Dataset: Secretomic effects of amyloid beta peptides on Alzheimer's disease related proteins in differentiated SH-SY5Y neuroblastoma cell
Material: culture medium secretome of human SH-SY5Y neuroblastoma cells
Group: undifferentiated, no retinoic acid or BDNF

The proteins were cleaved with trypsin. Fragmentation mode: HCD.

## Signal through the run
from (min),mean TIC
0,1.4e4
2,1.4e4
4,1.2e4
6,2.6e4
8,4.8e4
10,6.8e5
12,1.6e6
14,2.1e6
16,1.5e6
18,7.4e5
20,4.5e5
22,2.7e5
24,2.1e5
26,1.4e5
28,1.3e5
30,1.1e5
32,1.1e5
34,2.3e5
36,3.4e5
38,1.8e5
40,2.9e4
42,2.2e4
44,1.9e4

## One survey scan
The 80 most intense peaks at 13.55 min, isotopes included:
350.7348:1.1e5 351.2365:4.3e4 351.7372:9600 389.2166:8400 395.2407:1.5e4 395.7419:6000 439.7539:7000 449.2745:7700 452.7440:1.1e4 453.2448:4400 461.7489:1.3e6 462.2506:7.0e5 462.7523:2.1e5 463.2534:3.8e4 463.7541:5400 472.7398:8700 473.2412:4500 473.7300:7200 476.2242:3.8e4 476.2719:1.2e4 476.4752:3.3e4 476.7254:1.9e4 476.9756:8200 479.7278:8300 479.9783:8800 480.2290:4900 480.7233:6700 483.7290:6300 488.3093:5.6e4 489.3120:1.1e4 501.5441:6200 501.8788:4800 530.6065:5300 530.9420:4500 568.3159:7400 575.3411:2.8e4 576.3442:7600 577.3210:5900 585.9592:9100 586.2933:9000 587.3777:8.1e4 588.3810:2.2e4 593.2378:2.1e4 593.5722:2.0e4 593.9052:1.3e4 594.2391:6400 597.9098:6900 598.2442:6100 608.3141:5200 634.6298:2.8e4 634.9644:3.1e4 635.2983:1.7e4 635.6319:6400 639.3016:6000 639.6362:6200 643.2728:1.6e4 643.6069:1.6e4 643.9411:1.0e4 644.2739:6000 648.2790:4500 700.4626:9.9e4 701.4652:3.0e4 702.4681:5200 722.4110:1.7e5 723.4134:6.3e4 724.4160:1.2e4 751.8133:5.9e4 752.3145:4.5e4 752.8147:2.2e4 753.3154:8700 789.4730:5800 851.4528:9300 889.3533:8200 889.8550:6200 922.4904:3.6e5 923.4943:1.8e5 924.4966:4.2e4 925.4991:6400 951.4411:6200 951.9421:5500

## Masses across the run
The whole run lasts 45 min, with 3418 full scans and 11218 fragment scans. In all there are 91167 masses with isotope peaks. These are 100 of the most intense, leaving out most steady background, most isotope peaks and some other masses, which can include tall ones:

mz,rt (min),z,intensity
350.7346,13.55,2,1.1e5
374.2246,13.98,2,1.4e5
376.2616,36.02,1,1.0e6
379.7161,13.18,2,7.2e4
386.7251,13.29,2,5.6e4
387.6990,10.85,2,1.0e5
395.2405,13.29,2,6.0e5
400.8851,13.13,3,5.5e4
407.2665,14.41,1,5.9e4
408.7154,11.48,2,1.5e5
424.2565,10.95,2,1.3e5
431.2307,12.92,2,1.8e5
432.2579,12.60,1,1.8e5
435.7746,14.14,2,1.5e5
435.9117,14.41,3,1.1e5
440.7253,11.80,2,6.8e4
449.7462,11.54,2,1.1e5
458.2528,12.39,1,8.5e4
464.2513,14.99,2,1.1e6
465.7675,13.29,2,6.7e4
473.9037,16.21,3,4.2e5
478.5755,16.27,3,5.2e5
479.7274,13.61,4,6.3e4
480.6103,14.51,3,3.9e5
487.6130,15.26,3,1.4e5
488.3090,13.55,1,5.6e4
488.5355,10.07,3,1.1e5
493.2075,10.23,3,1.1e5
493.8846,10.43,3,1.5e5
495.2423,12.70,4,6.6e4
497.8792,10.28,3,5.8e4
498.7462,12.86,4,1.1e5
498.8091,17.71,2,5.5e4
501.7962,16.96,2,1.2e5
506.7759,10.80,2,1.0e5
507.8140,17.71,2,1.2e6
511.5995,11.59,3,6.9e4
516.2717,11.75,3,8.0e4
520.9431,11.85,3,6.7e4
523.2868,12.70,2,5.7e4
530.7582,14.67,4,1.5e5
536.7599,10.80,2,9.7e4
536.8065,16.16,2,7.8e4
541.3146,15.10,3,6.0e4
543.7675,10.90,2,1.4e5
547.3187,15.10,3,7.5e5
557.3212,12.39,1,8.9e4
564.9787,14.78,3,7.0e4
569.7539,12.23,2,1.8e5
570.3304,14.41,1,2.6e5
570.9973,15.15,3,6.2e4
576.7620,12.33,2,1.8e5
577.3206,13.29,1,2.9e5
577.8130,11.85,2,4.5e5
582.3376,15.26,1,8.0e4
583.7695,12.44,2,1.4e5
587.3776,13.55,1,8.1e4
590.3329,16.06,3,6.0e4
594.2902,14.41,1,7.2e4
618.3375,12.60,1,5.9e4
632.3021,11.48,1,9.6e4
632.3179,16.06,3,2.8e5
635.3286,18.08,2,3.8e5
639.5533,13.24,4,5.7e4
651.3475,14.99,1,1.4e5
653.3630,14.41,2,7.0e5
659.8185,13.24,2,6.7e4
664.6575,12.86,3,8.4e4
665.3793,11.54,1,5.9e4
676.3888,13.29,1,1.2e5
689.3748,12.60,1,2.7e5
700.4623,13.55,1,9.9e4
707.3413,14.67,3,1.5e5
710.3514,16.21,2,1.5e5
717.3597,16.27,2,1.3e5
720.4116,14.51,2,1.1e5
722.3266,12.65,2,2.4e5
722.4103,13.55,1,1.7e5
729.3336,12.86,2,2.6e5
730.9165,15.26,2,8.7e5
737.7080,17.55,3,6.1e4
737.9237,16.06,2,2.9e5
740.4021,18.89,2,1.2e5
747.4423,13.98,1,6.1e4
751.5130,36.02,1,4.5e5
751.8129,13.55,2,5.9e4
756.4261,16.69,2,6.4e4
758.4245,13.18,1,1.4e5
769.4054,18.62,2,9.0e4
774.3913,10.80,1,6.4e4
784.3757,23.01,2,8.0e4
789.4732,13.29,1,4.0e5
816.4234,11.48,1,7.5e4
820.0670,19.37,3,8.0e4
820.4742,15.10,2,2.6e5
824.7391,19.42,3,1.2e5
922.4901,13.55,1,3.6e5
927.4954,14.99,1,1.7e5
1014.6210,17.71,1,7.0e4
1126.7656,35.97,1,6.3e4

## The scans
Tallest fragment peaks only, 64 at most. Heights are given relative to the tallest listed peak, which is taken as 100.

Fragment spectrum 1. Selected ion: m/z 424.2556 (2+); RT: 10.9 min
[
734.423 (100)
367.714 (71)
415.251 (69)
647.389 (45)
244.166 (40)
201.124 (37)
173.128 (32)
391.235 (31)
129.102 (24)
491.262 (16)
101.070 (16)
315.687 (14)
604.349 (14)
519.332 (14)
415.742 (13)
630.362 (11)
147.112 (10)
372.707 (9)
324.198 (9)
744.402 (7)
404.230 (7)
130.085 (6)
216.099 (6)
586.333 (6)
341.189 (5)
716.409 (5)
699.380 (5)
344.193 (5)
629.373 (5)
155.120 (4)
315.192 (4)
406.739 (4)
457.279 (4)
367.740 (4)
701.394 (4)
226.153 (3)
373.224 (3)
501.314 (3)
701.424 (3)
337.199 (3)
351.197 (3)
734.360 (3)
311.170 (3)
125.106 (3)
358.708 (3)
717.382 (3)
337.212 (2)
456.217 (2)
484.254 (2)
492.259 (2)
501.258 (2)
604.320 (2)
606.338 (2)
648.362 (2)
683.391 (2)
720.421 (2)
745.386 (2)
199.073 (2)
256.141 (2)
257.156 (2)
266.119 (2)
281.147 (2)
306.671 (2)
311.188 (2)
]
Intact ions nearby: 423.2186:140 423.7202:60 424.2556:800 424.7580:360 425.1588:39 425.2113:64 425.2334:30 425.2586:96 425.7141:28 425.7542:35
Labelled peaks:
- y1 +K, 147.112
- y2 +P, 244.166
- y3 +F, 391.235
- y4 +K, 519.332
- y5 +Q, 647.389
- y5^2+, 324.198
- y6 +S, 734.423
- y6^2+, 367.714
- b2 +LS, 201.124
- b4 +QK, 457.279
- b5 +F, 604.349
- b6 +P, 701.394
- b6^2+, 351.197
- y1-H2O, 129.102
- y1-NH3, 130.085
- y3-H2O, 373.224
- y5-NH3, 630.362
- y5-NH3^2+, 315.687
- y6-H2O, 716.409
- y6-H2O^2+, 358.708
- b3-H2O, 311.170
- b5-H2O, 586.333
- b6-H2O, 683.391
- a2, 173.128
- p-H2O^2+, 415.251
- p-NH3^2+, 415.742
- internal SQ, 216.099
- internal SQK, 344.193
- internal QKF, 404.230
- internal SQKF, 491.262
- immonium Q, 101.070
First choice: LSQKFPK
Match probability: 99%

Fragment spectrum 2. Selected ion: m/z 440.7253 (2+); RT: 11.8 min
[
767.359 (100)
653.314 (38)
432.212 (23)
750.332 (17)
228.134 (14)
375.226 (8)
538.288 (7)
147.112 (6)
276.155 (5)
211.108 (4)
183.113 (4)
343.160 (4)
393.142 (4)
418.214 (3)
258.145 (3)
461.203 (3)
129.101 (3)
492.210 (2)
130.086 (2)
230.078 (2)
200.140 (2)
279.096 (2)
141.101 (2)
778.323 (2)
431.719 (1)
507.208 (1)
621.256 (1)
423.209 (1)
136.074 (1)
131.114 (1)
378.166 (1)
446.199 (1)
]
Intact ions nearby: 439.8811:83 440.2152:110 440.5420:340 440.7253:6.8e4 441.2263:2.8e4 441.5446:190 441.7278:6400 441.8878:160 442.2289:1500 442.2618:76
Labelled peaks:
- y1 +K, 147.112
- y2 +E, 276.155
- y3 +V, 375.226
- y4 +Y, 538.288
- y5 +D, 653.314
- y6 +N, 767.359
- b2 +IN, 228.134
- b3 +D, 343.160
- y1-H2O, 129.101
- y1-NH3, 130.086
- y2-H2O, 258.145
- y6-NH3, 750.332
- b2-NH3, 211.108
- a2, 200.140
- p-H2O^2+, 431.719
- p-NH3^2+, 432.212
- internal ND, 230.078
- internal DY, 279.096
- internal DYV, 378.166
- internal NDY, 393.142
- internal NDYV, 492.210
- internal DYVE, 507.208
- immonium Y, 136.074
First choice: INDYVEK
Match probability: 99%

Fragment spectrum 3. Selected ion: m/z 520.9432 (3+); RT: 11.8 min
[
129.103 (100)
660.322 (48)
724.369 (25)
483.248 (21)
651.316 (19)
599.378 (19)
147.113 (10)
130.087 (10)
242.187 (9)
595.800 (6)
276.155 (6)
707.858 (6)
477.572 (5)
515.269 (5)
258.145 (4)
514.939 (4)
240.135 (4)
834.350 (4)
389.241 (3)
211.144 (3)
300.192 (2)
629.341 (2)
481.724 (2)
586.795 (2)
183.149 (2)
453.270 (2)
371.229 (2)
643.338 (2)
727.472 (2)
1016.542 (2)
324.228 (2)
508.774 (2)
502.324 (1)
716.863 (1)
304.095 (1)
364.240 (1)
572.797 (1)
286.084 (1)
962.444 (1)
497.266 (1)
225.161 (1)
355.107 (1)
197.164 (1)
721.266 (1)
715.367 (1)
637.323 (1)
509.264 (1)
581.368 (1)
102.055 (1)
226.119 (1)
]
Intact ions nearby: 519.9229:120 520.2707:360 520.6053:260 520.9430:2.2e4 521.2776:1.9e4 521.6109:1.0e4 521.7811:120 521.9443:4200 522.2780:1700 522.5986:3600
Labelled peaks:
- y1 +K, 147.113
- y2 +E, 276.155
- y3 +L, 389.241
- y4 +L, 502.324
- y5 +P, 599.378
- y5^2+, 300.192
- y6 +K, 727.472
- y6^2+, 364.240
- y8 +C[+57.0215]E, 1016.542
- y8^2+, 508.774
- y9^2+ +C[+71.0371], 595.800
- y10^2+ +E, 660.322
- y11^2+ +K, 724.369
- y11^3+, 483.248
- b2 +LK, 242.187
- b3 +E, 371.229
- b6 +C[+71.0371]C[+57.0215]E, 834.350
- b7 +K, 962.444
- b7^2+, 481.724
- b9^2+ +PL, 586.795
- b10^2+ +L, 643.338
- b11^2+ +E, 707.858
- y1-H2O, 129.103
- y1-NH3, 130.087
- y2-H2O, 258.145
- y5-H2O, 581.368
- y10-H2O^2+, 651.316
- y11-H2O^2+, 715.367
- b2-NH3, 225.161
- p-H2O^3+, 514.939
- p-NH3^3+, 515.269
- internal PL-CO, 183.149
- internal PL, 211.144
- internal EC[+71.0371]-H2O, 286.084
- internal EC[+71.0371], 304.095
- internal PLL, 324.228
- internal PLLE, 453.270
- immonium E, 102.055
First choice: LKEC[+71.0371]C[+57.0215]EKPLLEK
Match probability: 90%

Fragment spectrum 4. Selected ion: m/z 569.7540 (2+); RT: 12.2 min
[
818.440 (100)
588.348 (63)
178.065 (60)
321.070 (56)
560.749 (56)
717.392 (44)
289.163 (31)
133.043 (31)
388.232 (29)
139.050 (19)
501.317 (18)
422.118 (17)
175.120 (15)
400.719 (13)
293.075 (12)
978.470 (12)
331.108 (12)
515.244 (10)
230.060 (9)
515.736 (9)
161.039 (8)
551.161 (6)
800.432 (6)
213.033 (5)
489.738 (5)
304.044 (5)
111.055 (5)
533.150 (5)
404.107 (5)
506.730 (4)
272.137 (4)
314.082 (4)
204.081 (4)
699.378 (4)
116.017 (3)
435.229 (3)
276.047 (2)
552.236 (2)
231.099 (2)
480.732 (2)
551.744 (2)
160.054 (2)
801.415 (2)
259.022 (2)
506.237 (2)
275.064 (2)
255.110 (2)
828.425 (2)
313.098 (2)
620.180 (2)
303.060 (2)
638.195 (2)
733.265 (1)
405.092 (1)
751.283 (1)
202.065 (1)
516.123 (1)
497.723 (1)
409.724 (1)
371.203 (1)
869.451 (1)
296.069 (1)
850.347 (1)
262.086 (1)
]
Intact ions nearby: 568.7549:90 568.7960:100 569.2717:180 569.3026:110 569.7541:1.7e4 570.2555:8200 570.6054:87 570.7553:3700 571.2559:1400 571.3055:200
Labelled peaks:
- y1 +R, 175.120
- y2 +N, 289.163
- y3 +V, 388.232
- y4 +L, 501.317
- y5 +S, 588.348
- y6 +E, 717.392
- y7 +T, 818.440
- y7^2+, 409.724
- y8 +C[+57.0215], 978.470
- y8^2+, 489.738
- b2 +C[+57.0215]C[+57.0215], 321.070
- b3 +T, 422.118
- b4 +E, 551.161
- b5 +S, 638.195
- b6 +L, 751.283
- b7 +V, 850.347
- y2-NH3, 272.137
- y3-NH3, 371.203
- y6-H2O, 699.378
- y7-H2O, 800.432
- y7-NH3, 801.415
- y7-H2O^2+, 400.719
- y8-H2O^2+, 480.732
- b2-H2O, 303.060
- b3-H2O, 404.107
- b4-H2O, 533.150
- b5-H2O, 620.180
- b6-H2O, 733.265
- a1, 133.043
- a2, 293.075
- p-H2O^2+, 560.749
- internal TE, 231.099
- internal C[+57.0215]T, 262.086
First choice: C[+57.0215]C[+57.0215]TESLVNR
Match probability: 99%

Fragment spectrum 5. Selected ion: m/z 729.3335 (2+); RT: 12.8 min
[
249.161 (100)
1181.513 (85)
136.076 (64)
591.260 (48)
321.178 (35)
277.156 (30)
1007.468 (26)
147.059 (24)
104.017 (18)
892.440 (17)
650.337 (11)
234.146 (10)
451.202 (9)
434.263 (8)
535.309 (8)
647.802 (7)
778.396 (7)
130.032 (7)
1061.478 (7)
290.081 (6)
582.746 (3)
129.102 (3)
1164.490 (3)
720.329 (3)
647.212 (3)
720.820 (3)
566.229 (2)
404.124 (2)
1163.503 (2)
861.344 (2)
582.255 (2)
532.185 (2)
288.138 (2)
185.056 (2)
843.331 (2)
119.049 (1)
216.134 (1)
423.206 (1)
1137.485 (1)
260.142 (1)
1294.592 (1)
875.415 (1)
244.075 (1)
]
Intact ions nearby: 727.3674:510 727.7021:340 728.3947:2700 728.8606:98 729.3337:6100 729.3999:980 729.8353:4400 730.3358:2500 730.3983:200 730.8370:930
Labelled peaks:
- y2 +SK, 234.146
- y3 +S, 321.178
- y4 +I, 434.263
- y5 +T, 535.309
- y6 +D, 650.337
- y7 +Q, 778.396
- y8 +N, 892.440
- y9 +D, 1007.468
- y10 +C[+71.0371], 1181.513
- y10^2+, 591.260
- y11 +I, 1294.592
- y11^2+, 647.802
- b2 +YI, 277.156
- b3 +C[+71.0371], 451.202
- b4 +D, 566.229
- b9, 1137.485
- y1-H2O, 129.102
- y2-H2O, 216.134
- y8-NH3, 875.415
- y10-H2O, 1163.503
- y10-NH3, 1164.490
- y10-H2O^2+, 582.255
- y10-NH3^2+, 582.746
- a2, 249.161
- a3, 423.206
- p-H2O^2+, 720.329
- p-NH3^2+, 720.820
- internal IC[+71.0371]-CO, 260.142
- internal IC[+71.0371], 288.138
- internal C[+71.0371]D, 290.081
- internal C[+71.0371]DN, 404.124
- internal C[+71.0371]DNQ, 532.185
- immonium Y, 136.076
First choice: YIC[+71.0371]DNQDTISSK
Match probability: 90%

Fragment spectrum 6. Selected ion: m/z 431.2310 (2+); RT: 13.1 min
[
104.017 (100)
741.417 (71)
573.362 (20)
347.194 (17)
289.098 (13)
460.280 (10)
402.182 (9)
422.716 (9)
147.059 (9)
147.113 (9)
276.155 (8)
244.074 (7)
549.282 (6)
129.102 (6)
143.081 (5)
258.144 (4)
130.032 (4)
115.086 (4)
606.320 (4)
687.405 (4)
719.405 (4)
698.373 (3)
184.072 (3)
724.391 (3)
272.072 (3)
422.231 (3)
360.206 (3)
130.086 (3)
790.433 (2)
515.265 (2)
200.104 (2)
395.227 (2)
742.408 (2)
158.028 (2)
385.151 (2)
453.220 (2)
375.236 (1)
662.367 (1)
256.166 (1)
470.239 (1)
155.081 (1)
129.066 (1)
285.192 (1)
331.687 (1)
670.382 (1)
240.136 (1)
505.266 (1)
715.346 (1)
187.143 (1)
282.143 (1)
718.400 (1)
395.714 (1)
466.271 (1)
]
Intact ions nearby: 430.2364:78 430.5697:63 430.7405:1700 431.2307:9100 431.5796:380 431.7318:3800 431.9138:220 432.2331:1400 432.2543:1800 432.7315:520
Labelled peaks:
- y1 +K, 147.113
- y2 +E, 276.155
- y3 +A, 347.194
- y4 +L, 460.280
- y5 +L, 573.362
- y6 +N, 687.405
- b2 +C[+71.0371]N, 289.098
- b3 +L, 402.182
- b4 +L, 515.265
- b6 +AE, 715.346
- y1-H2O, 129.102
- y1-NH3, 130.086
- y2-H2O, 258.144
- y6-NH3, 670.382
- b2-NH3, 272.072
- b3-NH3, 385.151
- a1, 147.059
- p-NH3^2+, 422.716
First choice: C[+71.0371]NLLAEK
Match probability: 90%

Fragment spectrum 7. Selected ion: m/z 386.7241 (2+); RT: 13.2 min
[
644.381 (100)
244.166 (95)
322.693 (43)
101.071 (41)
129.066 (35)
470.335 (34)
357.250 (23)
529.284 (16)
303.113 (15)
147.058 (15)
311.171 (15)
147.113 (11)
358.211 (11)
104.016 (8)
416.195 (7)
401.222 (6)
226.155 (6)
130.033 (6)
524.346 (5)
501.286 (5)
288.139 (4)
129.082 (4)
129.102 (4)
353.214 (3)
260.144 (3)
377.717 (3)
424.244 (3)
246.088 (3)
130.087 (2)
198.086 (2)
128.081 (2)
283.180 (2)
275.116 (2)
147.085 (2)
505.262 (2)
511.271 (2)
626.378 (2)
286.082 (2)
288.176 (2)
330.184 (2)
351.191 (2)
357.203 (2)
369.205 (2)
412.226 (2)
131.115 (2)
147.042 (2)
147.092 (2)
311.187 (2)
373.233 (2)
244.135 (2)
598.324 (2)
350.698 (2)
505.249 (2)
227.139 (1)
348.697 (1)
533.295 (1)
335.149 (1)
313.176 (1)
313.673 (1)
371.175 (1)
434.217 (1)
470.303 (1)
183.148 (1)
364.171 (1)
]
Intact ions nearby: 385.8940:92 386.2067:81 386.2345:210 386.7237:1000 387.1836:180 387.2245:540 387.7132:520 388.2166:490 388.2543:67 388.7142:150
Labelled peaks:
- y1 +K, 147.113
- y2 +P, 244.166
- y3 +L, 357.250
- y4 +L, 470.335
- b3 +AAC[+57.0215], 303.113
- b4 +L, 416.195
- b5 +L, 529.284
- y1-H2O, 129.102
- y1-NH3, 130.087
- y2-H2O, 226.155
- y2-NH3, 227.139
- b5-H2O, 511.271
- a3, 275.116
- a5, 501.286
- p-H2O^2+, 377.717
First choice: AAC[+57.0215]LLPK
Match probability: 85%

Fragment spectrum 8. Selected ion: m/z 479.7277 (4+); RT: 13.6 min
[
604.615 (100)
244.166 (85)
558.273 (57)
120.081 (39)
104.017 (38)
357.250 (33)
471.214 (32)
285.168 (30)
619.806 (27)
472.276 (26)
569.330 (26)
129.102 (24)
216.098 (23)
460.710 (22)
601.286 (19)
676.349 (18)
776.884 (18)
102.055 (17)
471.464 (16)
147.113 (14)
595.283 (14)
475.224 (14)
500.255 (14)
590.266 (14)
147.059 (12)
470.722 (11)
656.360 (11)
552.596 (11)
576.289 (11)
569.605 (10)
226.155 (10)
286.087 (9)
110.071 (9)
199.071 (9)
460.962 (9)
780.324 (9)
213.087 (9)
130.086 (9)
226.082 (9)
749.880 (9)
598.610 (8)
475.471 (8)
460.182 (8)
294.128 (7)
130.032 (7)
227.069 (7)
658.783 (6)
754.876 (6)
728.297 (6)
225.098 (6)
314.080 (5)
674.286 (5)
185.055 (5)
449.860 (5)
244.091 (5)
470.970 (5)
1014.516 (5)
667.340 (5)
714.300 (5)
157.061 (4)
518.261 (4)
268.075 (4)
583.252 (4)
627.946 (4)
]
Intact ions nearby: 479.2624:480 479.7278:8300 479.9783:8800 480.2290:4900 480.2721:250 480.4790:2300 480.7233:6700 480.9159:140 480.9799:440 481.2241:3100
Labelled peaks:
- y1 +K, 147.113
- y2 +P, 244.166
- y3 +L, 357.250
- y4 +D, 472.276
- y5 +P, 569.330
- y5^2+, 285.168
- y6 +S, 656.360
- y9 +KDD, 1014.516
- y10^2+ +H, 576.289
- y11^2+ +S, 619.806
- y12^2+ +L, 676.349
- y13^2+ +F, 749.880
- y13^3+, 500.255
- y14^3+ +C[+71.0371], 558.273
- y15^3+ +E, 601.286
- b2 +NE, 244.091
- b11^2+, 674.286
- b11^3+, 449.860
- b13^2+ +PD, 780.324
- y1-H2O, 129.102
- y1-NH3, 130.086
- y2-H2O, 226.155
- y12-H2O^2+, 667.340
- b2-H2O, 226.082
- b2-NH3, 227.069
- b12-NH3^2+, 714.300
- a2, 216.098
- p-H2O^4+, 475.224
- p-NH3^4+, 475.471
- internal PD, 213.087
- internal SH, 225.098
- immonium E, 102.055
- immonium H, 110.071
- immonium F, 120.081
First choice: NEC[+71.0371]FLSHKDDSPDLPK
Match probability: 90%

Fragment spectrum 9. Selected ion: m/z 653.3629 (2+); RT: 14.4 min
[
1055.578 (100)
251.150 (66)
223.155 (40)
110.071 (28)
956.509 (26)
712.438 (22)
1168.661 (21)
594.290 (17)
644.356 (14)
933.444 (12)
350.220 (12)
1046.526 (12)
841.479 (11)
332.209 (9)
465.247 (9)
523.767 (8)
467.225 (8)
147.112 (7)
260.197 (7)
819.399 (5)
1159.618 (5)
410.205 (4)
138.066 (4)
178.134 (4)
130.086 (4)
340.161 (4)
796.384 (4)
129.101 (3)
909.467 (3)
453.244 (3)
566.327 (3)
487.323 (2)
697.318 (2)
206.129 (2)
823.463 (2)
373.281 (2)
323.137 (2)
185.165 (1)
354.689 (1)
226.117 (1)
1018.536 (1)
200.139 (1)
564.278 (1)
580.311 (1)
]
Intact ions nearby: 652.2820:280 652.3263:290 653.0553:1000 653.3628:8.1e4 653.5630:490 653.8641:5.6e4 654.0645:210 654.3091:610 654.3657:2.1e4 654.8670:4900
Labelled peaks:
- y1 +K, 147.112
- y2 +I, 260.197
- y3 +L, 373.281
- y4 +N, 487.323
- y6 +PQ, 712.438
- y7 +E, 841.479
- y8 +D, 956.509
- y9 +V, 1055.578
- y10 +L, 1168.661
- b2 +HL, 251.150
- b3 +V, 350.220
- b4 +D, 465.247
- b5 +E, 594.290
- b7 +PQ, 819.399
- b7^2+, 410.205
- b8 +N, 933.444
- b8^2+, 467.225
- b9 +L, 1046.526
- b9^2+, 523.767
- b10 +I, 1159.618
- b10^2+, 580.311
- y1-H2O, 129.101
- y1-NH3, 130.086
- y7-H2O, 823.463
- b3-H2O, 332.209
- a2, 223.155
- a9, 1018.536
- p-H2O^2+, 644.356
- internal PQ, 226.117
- internal PQN, 340.161
- internal PQNL, 453.244
- internal PQNLI, 566.327
- immonium H, 110.071
First choice: HLVDEPQNLIK
Match probability: 99%

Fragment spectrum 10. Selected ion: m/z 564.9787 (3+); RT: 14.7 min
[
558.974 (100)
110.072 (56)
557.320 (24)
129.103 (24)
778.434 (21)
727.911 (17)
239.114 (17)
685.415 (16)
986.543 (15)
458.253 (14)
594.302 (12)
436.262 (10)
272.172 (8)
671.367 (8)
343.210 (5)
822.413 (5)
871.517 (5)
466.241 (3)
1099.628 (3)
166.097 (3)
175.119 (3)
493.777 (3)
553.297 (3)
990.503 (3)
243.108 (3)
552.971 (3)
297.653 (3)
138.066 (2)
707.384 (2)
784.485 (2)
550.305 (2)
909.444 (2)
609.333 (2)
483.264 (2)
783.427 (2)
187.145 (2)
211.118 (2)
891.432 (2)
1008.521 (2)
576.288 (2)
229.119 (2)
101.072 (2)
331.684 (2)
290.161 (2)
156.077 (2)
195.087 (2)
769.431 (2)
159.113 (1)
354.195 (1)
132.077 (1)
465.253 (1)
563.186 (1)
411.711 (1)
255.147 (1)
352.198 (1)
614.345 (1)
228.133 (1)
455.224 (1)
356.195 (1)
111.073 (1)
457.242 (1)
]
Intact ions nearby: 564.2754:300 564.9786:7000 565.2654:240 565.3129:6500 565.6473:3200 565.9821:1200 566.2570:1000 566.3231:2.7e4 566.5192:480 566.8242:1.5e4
Labelled peaks:
- y1 +R, 175.119
- y2 +P, 272.172
- y3 +W, 458.253
- y4 +V, 557.320
- y5 +K, 685.415
- y5^2+, 343.210
- y6 +V, 784.485
- y7 +S, 871.517
- y7^2+, 436.262
- y8 +D, 986.543
- y8^2+, 493.777
- y9 +I, 1099.628
- y10^2+ +Q, 614.345
- y11^2+ +N, 671.367
- y12^2+ +L, 727.911
- y13^2+ +T, 778.434
- b2 +HT, 239.114
- b3 +L, 352.198
- b4 +N, 466.241
- b5 +Q, 594.302
- b5^2+, 297.653
- b6 +I, 707.384
- b6^2+, 354.195
- b7 +D, 822.413
- b7^2+, 411.711
- b8 +S, 909.444
- b8^2+, 455.224
- b9 +V, 1008.521
- y2-NH3, 255.147
- y13-H2O^2+, 769.431
- b5-H2O, 576.288
- b8-H2O, 891.432
- b9-H2O, 990.503
- b11-H2O^2+, 609.333
- a2, 211.118
- p-H2O^3+, 558.974
- internal LN, 228.133
- internal ID, 229.119
- internal NQ, 243.108
- internal LNQ, 356.195
- internal TLNQ, 457.242
- immonium Q, 101.072
- immonium H, 110.072
First choice: HTLNQIDSVKVWPR
Match probability: 99%

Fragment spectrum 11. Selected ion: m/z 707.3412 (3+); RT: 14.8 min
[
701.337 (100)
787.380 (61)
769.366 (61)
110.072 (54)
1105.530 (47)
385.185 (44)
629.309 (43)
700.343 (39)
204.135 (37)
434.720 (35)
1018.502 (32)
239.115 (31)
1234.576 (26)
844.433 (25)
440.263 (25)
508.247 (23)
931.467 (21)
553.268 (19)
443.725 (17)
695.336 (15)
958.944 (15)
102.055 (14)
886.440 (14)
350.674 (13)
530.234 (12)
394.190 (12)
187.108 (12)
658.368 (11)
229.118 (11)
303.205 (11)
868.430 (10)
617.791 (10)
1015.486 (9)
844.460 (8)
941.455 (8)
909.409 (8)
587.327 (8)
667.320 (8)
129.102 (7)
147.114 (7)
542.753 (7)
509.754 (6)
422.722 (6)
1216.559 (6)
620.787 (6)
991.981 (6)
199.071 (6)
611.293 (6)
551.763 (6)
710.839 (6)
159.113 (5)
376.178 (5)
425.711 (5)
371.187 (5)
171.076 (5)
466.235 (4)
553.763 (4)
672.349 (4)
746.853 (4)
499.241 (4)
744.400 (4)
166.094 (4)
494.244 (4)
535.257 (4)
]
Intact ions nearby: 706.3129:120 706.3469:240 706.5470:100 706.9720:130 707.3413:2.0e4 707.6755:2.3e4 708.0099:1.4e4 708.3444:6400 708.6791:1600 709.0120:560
Labelled peaks:
- y1 +K, 147.114
- y2 +G, 204.135
- y3 +V, 303.205
- y4 +H, 440.263
- y5 +F, 587.327
- y6 +A, 658.368
- y8 +GE, 844.433
- y8^2+, 422.722
- y9 +S, 931.467
- y9^2+, 466.235
- y10 +S, 1018.502
- y10^2+, 509.754
- y11 +S, 1105.530
- y11^2+, 553.268
- y12 +E, 1234.576
- y12^2+, 617.791
- y13^2+ +V, 667.320
- y14^2+ +S, 710.839
- y19^2+, 941.455
- y20^2+ +T, 991.981
- b2 +HT, 239.115
- b5 +FSG, 530.234
- b6 +V, 629.309
- b7 +A, 700.343
- b7^2+, 350.674
- b8 +S, 787.380
- b8^2+, 394.190
- b9 +V, 886.440
- b9^2+, 443.725
- b10 +E, 1015.486
- b10^2+, 508.247
- b11^2+ +S, 551.763
- b18^2+, 909.409
- b19^2+ +V, 958.944
- y1-H2O, 129.102
- y2-NH3, 187.108
- y12-H2O, 1216.559
- b6-H2O, 611.293
- b8-H2O, 769.366
- b8-H2O^2+, 385.185
- b9-H2O, 868.430
- b9-H2O^2+, 434.720
- b10-H2O^2+, 499.241
- b11-H2O^2+, 542.753
- a7, 672.349
- p-H2O^3+, 701.337
- internal VE, 229.118
- immonium E, 102.055
- immonium H, 110.072
First choice: HTFSGVASVESSSGEAFHVGK
Match probability: 99%

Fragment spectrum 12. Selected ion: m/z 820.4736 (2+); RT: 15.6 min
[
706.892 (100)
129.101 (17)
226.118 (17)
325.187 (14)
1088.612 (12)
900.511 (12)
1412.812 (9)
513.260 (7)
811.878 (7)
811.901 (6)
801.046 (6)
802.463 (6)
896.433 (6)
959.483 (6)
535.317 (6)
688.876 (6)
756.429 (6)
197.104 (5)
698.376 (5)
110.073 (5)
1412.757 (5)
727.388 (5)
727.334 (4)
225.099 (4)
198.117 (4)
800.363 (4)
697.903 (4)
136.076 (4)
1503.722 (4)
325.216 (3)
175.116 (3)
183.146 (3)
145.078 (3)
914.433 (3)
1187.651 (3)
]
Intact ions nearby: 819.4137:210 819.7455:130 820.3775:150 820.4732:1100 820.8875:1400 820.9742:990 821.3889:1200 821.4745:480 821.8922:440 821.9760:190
Labelled peaks:
- y1 +R, 175.116
- y8, 900.511
- y10 +ST, 1088.612
- y11 +V, 1187.651
- y13 +PQ, 1412.757
- y13^2+, 706.892
- y14^2+ +V, 756.429
- y13-NH3^2+, 698.376
- b5-NH3, 535.317
- internal PQ, 226.118
- internal VPQ, 325.187
First choice: KVPQVSTPTLVEVSR
Match probability: 90%

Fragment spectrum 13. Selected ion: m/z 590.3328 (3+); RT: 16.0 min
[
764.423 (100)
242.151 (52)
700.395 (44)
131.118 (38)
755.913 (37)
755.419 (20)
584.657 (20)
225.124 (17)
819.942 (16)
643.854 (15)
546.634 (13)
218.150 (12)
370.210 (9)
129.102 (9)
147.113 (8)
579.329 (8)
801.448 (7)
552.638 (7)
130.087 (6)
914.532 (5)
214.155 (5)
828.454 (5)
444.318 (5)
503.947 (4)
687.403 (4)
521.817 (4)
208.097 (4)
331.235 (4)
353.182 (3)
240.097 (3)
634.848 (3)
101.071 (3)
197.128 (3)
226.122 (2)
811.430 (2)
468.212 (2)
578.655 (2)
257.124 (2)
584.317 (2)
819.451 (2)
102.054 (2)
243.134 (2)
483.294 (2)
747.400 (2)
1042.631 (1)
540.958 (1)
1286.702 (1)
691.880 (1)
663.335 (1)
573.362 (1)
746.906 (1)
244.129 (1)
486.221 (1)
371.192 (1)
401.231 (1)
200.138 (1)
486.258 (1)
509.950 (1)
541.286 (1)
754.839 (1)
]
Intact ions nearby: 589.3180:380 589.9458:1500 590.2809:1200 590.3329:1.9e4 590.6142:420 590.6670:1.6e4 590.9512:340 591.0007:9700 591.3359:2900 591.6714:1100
Labelled peaks:
- y1 +K, 147.113
- y2 +A, 218.150
- y3 +L, 331.235
- y4 +L, 444.318
- y5 +E, 573.362
- y6 +N, 687.403
- y7 +N, 801.448
- y7^2+, 401.231
- y8 +L, 914.532
- y9 +K, 1042.631
- y9^2+, 521.817
- y10^2+ +D, 579.329
- y11 +E, 1286.702
- y11^2+, 643.854
- y12^2+ +L, 700.395
- y13^2+ +Q, 764.423
- y13^3+, 509.950
- y14^2+ +Q, 828.454
- y14^3+, 552.638
- b2 +LQ, 242.151
- b3 +Q, 370.210
- b4 +L, 483.294
- b11^2+, 663.335
- y1-H2O, 129.102
- y1-NH3, 130.087
- y2-H2O, 200.138
- y11-H2O^2+, 634.848
- y12-NH3^2+, 691.880
- y13-H2O^2+, 755.419
- y13-NH3^2+, 755.913
- y14-H2O^2+, 819.451
- y14-NH3^2+, 819.942
- b2-NH3, 225.124
- b3-NH3, 353.182
- a2, 214.155
- p-NH3^3+, 584.657
- internal LE, 243.134
- internal DK, 244.129
- internal QQ, 257.124
- internal QLE, 371.192
- internal QLED, 486.221
- internal LEDK, 486.258
- immonium Q, 101.071
- immonium E, 102.054
First choice: LQQLEDKLNNELLAK
Match probability: 99%

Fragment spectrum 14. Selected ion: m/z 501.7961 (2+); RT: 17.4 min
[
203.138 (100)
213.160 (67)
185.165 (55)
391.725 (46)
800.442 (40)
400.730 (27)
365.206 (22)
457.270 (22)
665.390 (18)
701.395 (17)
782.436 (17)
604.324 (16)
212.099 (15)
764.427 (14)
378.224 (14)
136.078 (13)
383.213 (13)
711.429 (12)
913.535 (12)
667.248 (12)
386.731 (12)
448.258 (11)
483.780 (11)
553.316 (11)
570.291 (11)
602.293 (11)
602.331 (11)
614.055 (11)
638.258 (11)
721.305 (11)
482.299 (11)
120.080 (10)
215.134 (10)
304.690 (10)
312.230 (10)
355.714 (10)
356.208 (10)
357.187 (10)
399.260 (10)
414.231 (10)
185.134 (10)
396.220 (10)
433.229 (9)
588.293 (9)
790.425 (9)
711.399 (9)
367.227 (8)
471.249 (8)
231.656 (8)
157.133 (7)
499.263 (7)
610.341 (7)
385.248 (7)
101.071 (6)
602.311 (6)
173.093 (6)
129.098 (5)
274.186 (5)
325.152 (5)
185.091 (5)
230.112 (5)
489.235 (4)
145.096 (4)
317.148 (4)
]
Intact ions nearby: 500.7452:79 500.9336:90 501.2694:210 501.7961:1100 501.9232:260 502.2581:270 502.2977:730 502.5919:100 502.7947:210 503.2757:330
Labelled peaks:
- y2 +LA, 203.138
- y6, 604.324
- y8 +VS, 790.425
- b2 +LV, 213.160
- b3 +V, 312.230
- b4 +S, 399.260
- b8, 800.442
- b9 +L, 913.535
- b5-H2O, 482.299
- b7-H2O, 711.399
- b8-H2O, 782.436
- a2, 185.165
- internal STQ, 317.148
- internal QTAL, 414.231
- immonium Q, 101.071
First choice: LVVSTQTALA
Match probability: 98%

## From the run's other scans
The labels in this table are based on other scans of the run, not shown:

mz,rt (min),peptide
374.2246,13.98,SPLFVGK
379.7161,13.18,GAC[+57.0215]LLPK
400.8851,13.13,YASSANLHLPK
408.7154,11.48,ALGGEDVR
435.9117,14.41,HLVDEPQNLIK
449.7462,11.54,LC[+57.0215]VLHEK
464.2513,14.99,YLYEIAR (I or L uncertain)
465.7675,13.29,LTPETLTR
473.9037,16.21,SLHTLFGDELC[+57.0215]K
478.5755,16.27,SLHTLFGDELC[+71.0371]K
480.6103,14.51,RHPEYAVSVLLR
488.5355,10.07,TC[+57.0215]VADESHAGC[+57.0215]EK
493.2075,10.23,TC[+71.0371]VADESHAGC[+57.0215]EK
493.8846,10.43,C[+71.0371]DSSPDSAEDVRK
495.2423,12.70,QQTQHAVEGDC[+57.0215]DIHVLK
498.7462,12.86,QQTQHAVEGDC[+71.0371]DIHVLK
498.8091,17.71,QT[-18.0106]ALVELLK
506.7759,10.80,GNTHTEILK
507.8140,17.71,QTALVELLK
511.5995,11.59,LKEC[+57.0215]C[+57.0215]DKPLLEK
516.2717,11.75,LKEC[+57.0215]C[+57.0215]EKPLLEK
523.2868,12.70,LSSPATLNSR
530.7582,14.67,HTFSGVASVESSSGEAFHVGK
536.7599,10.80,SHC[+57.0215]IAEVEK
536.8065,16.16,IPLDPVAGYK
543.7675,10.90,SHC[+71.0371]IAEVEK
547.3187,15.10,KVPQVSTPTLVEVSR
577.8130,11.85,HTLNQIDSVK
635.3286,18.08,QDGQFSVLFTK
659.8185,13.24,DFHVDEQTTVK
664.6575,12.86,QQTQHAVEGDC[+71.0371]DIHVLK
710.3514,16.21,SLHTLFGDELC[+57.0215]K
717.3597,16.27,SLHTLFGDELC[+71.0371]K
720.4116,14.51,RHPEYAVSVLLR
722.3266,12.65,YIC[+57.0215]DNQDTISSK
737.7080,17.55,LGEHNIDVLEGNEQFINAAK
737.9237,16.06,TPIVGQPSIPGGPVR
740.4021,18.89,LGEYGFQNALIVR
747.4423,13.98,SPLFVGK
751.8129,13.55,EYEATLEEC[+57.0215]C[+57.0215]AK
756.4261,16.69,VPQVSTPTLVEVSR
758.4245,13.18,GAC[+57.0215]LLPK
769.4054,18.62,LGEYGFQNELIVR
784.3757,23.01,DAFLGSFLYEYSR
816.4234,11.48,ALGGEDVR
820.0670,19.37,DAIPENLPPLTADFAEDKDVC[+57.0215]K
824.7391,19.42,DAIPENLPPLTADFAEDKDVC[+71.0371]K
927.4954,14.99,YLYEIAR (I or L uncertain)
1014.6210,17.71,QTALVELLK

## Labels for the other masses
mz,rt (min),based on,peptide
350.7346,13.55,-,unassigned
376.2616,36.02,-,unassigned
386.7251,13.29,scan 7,AAC[+57.0215]LLPK
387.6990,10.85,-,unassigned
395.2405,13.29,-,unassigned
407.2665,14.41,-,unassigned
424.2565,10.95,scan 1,LSQKFPK
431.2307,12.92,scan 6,C[+71.0371]NLLAEK
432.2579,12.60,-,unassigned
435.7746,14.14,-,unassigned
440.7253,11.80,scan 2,INDYVEK
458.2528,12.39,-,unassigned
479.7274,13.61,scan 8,NEC[+71.0371]FLSHKDDSPDLPK
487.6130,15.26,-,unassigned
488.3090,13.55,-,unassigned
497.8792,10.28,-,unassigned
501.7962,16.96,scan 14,LVVSTQTALA
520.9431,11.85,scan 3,LKEC[+71.0371]C[+57.0215]EKPLLEK
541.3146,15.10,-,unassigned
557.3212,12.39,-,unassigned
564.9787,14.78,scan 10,HTLNQIDSVKVWPR
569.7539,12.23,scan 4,C[+57.0215]C[+57.0215]TESLVNR
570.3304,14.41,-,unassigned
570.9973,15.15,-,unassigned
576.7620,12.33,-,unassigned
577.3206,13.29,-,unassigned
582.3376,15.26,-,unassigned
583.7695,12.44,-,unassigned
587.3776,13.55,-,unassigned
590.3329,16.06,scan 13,LQQLEDKLNNELLAK
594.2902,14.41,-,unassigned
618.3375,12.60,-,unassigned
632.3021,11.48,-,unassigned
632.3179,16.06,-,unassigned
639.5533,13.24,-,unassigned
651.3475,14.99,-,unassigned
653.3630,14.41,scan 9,HLVDEPQNLIK
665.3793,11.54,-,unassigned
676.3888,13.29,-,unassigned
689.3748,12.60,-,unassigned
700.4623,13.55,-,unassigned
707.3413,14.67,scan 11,HTFSGVASVESSSGEAFHVGK
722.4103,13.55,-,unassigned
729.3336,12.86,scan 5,YIC[+71.0371]DNQDTISSK
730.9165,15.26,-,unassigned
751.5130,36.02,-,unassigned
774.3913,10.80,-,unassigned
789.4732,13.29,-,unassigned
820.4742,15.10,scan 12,KVPQVSTPTLVEVSR
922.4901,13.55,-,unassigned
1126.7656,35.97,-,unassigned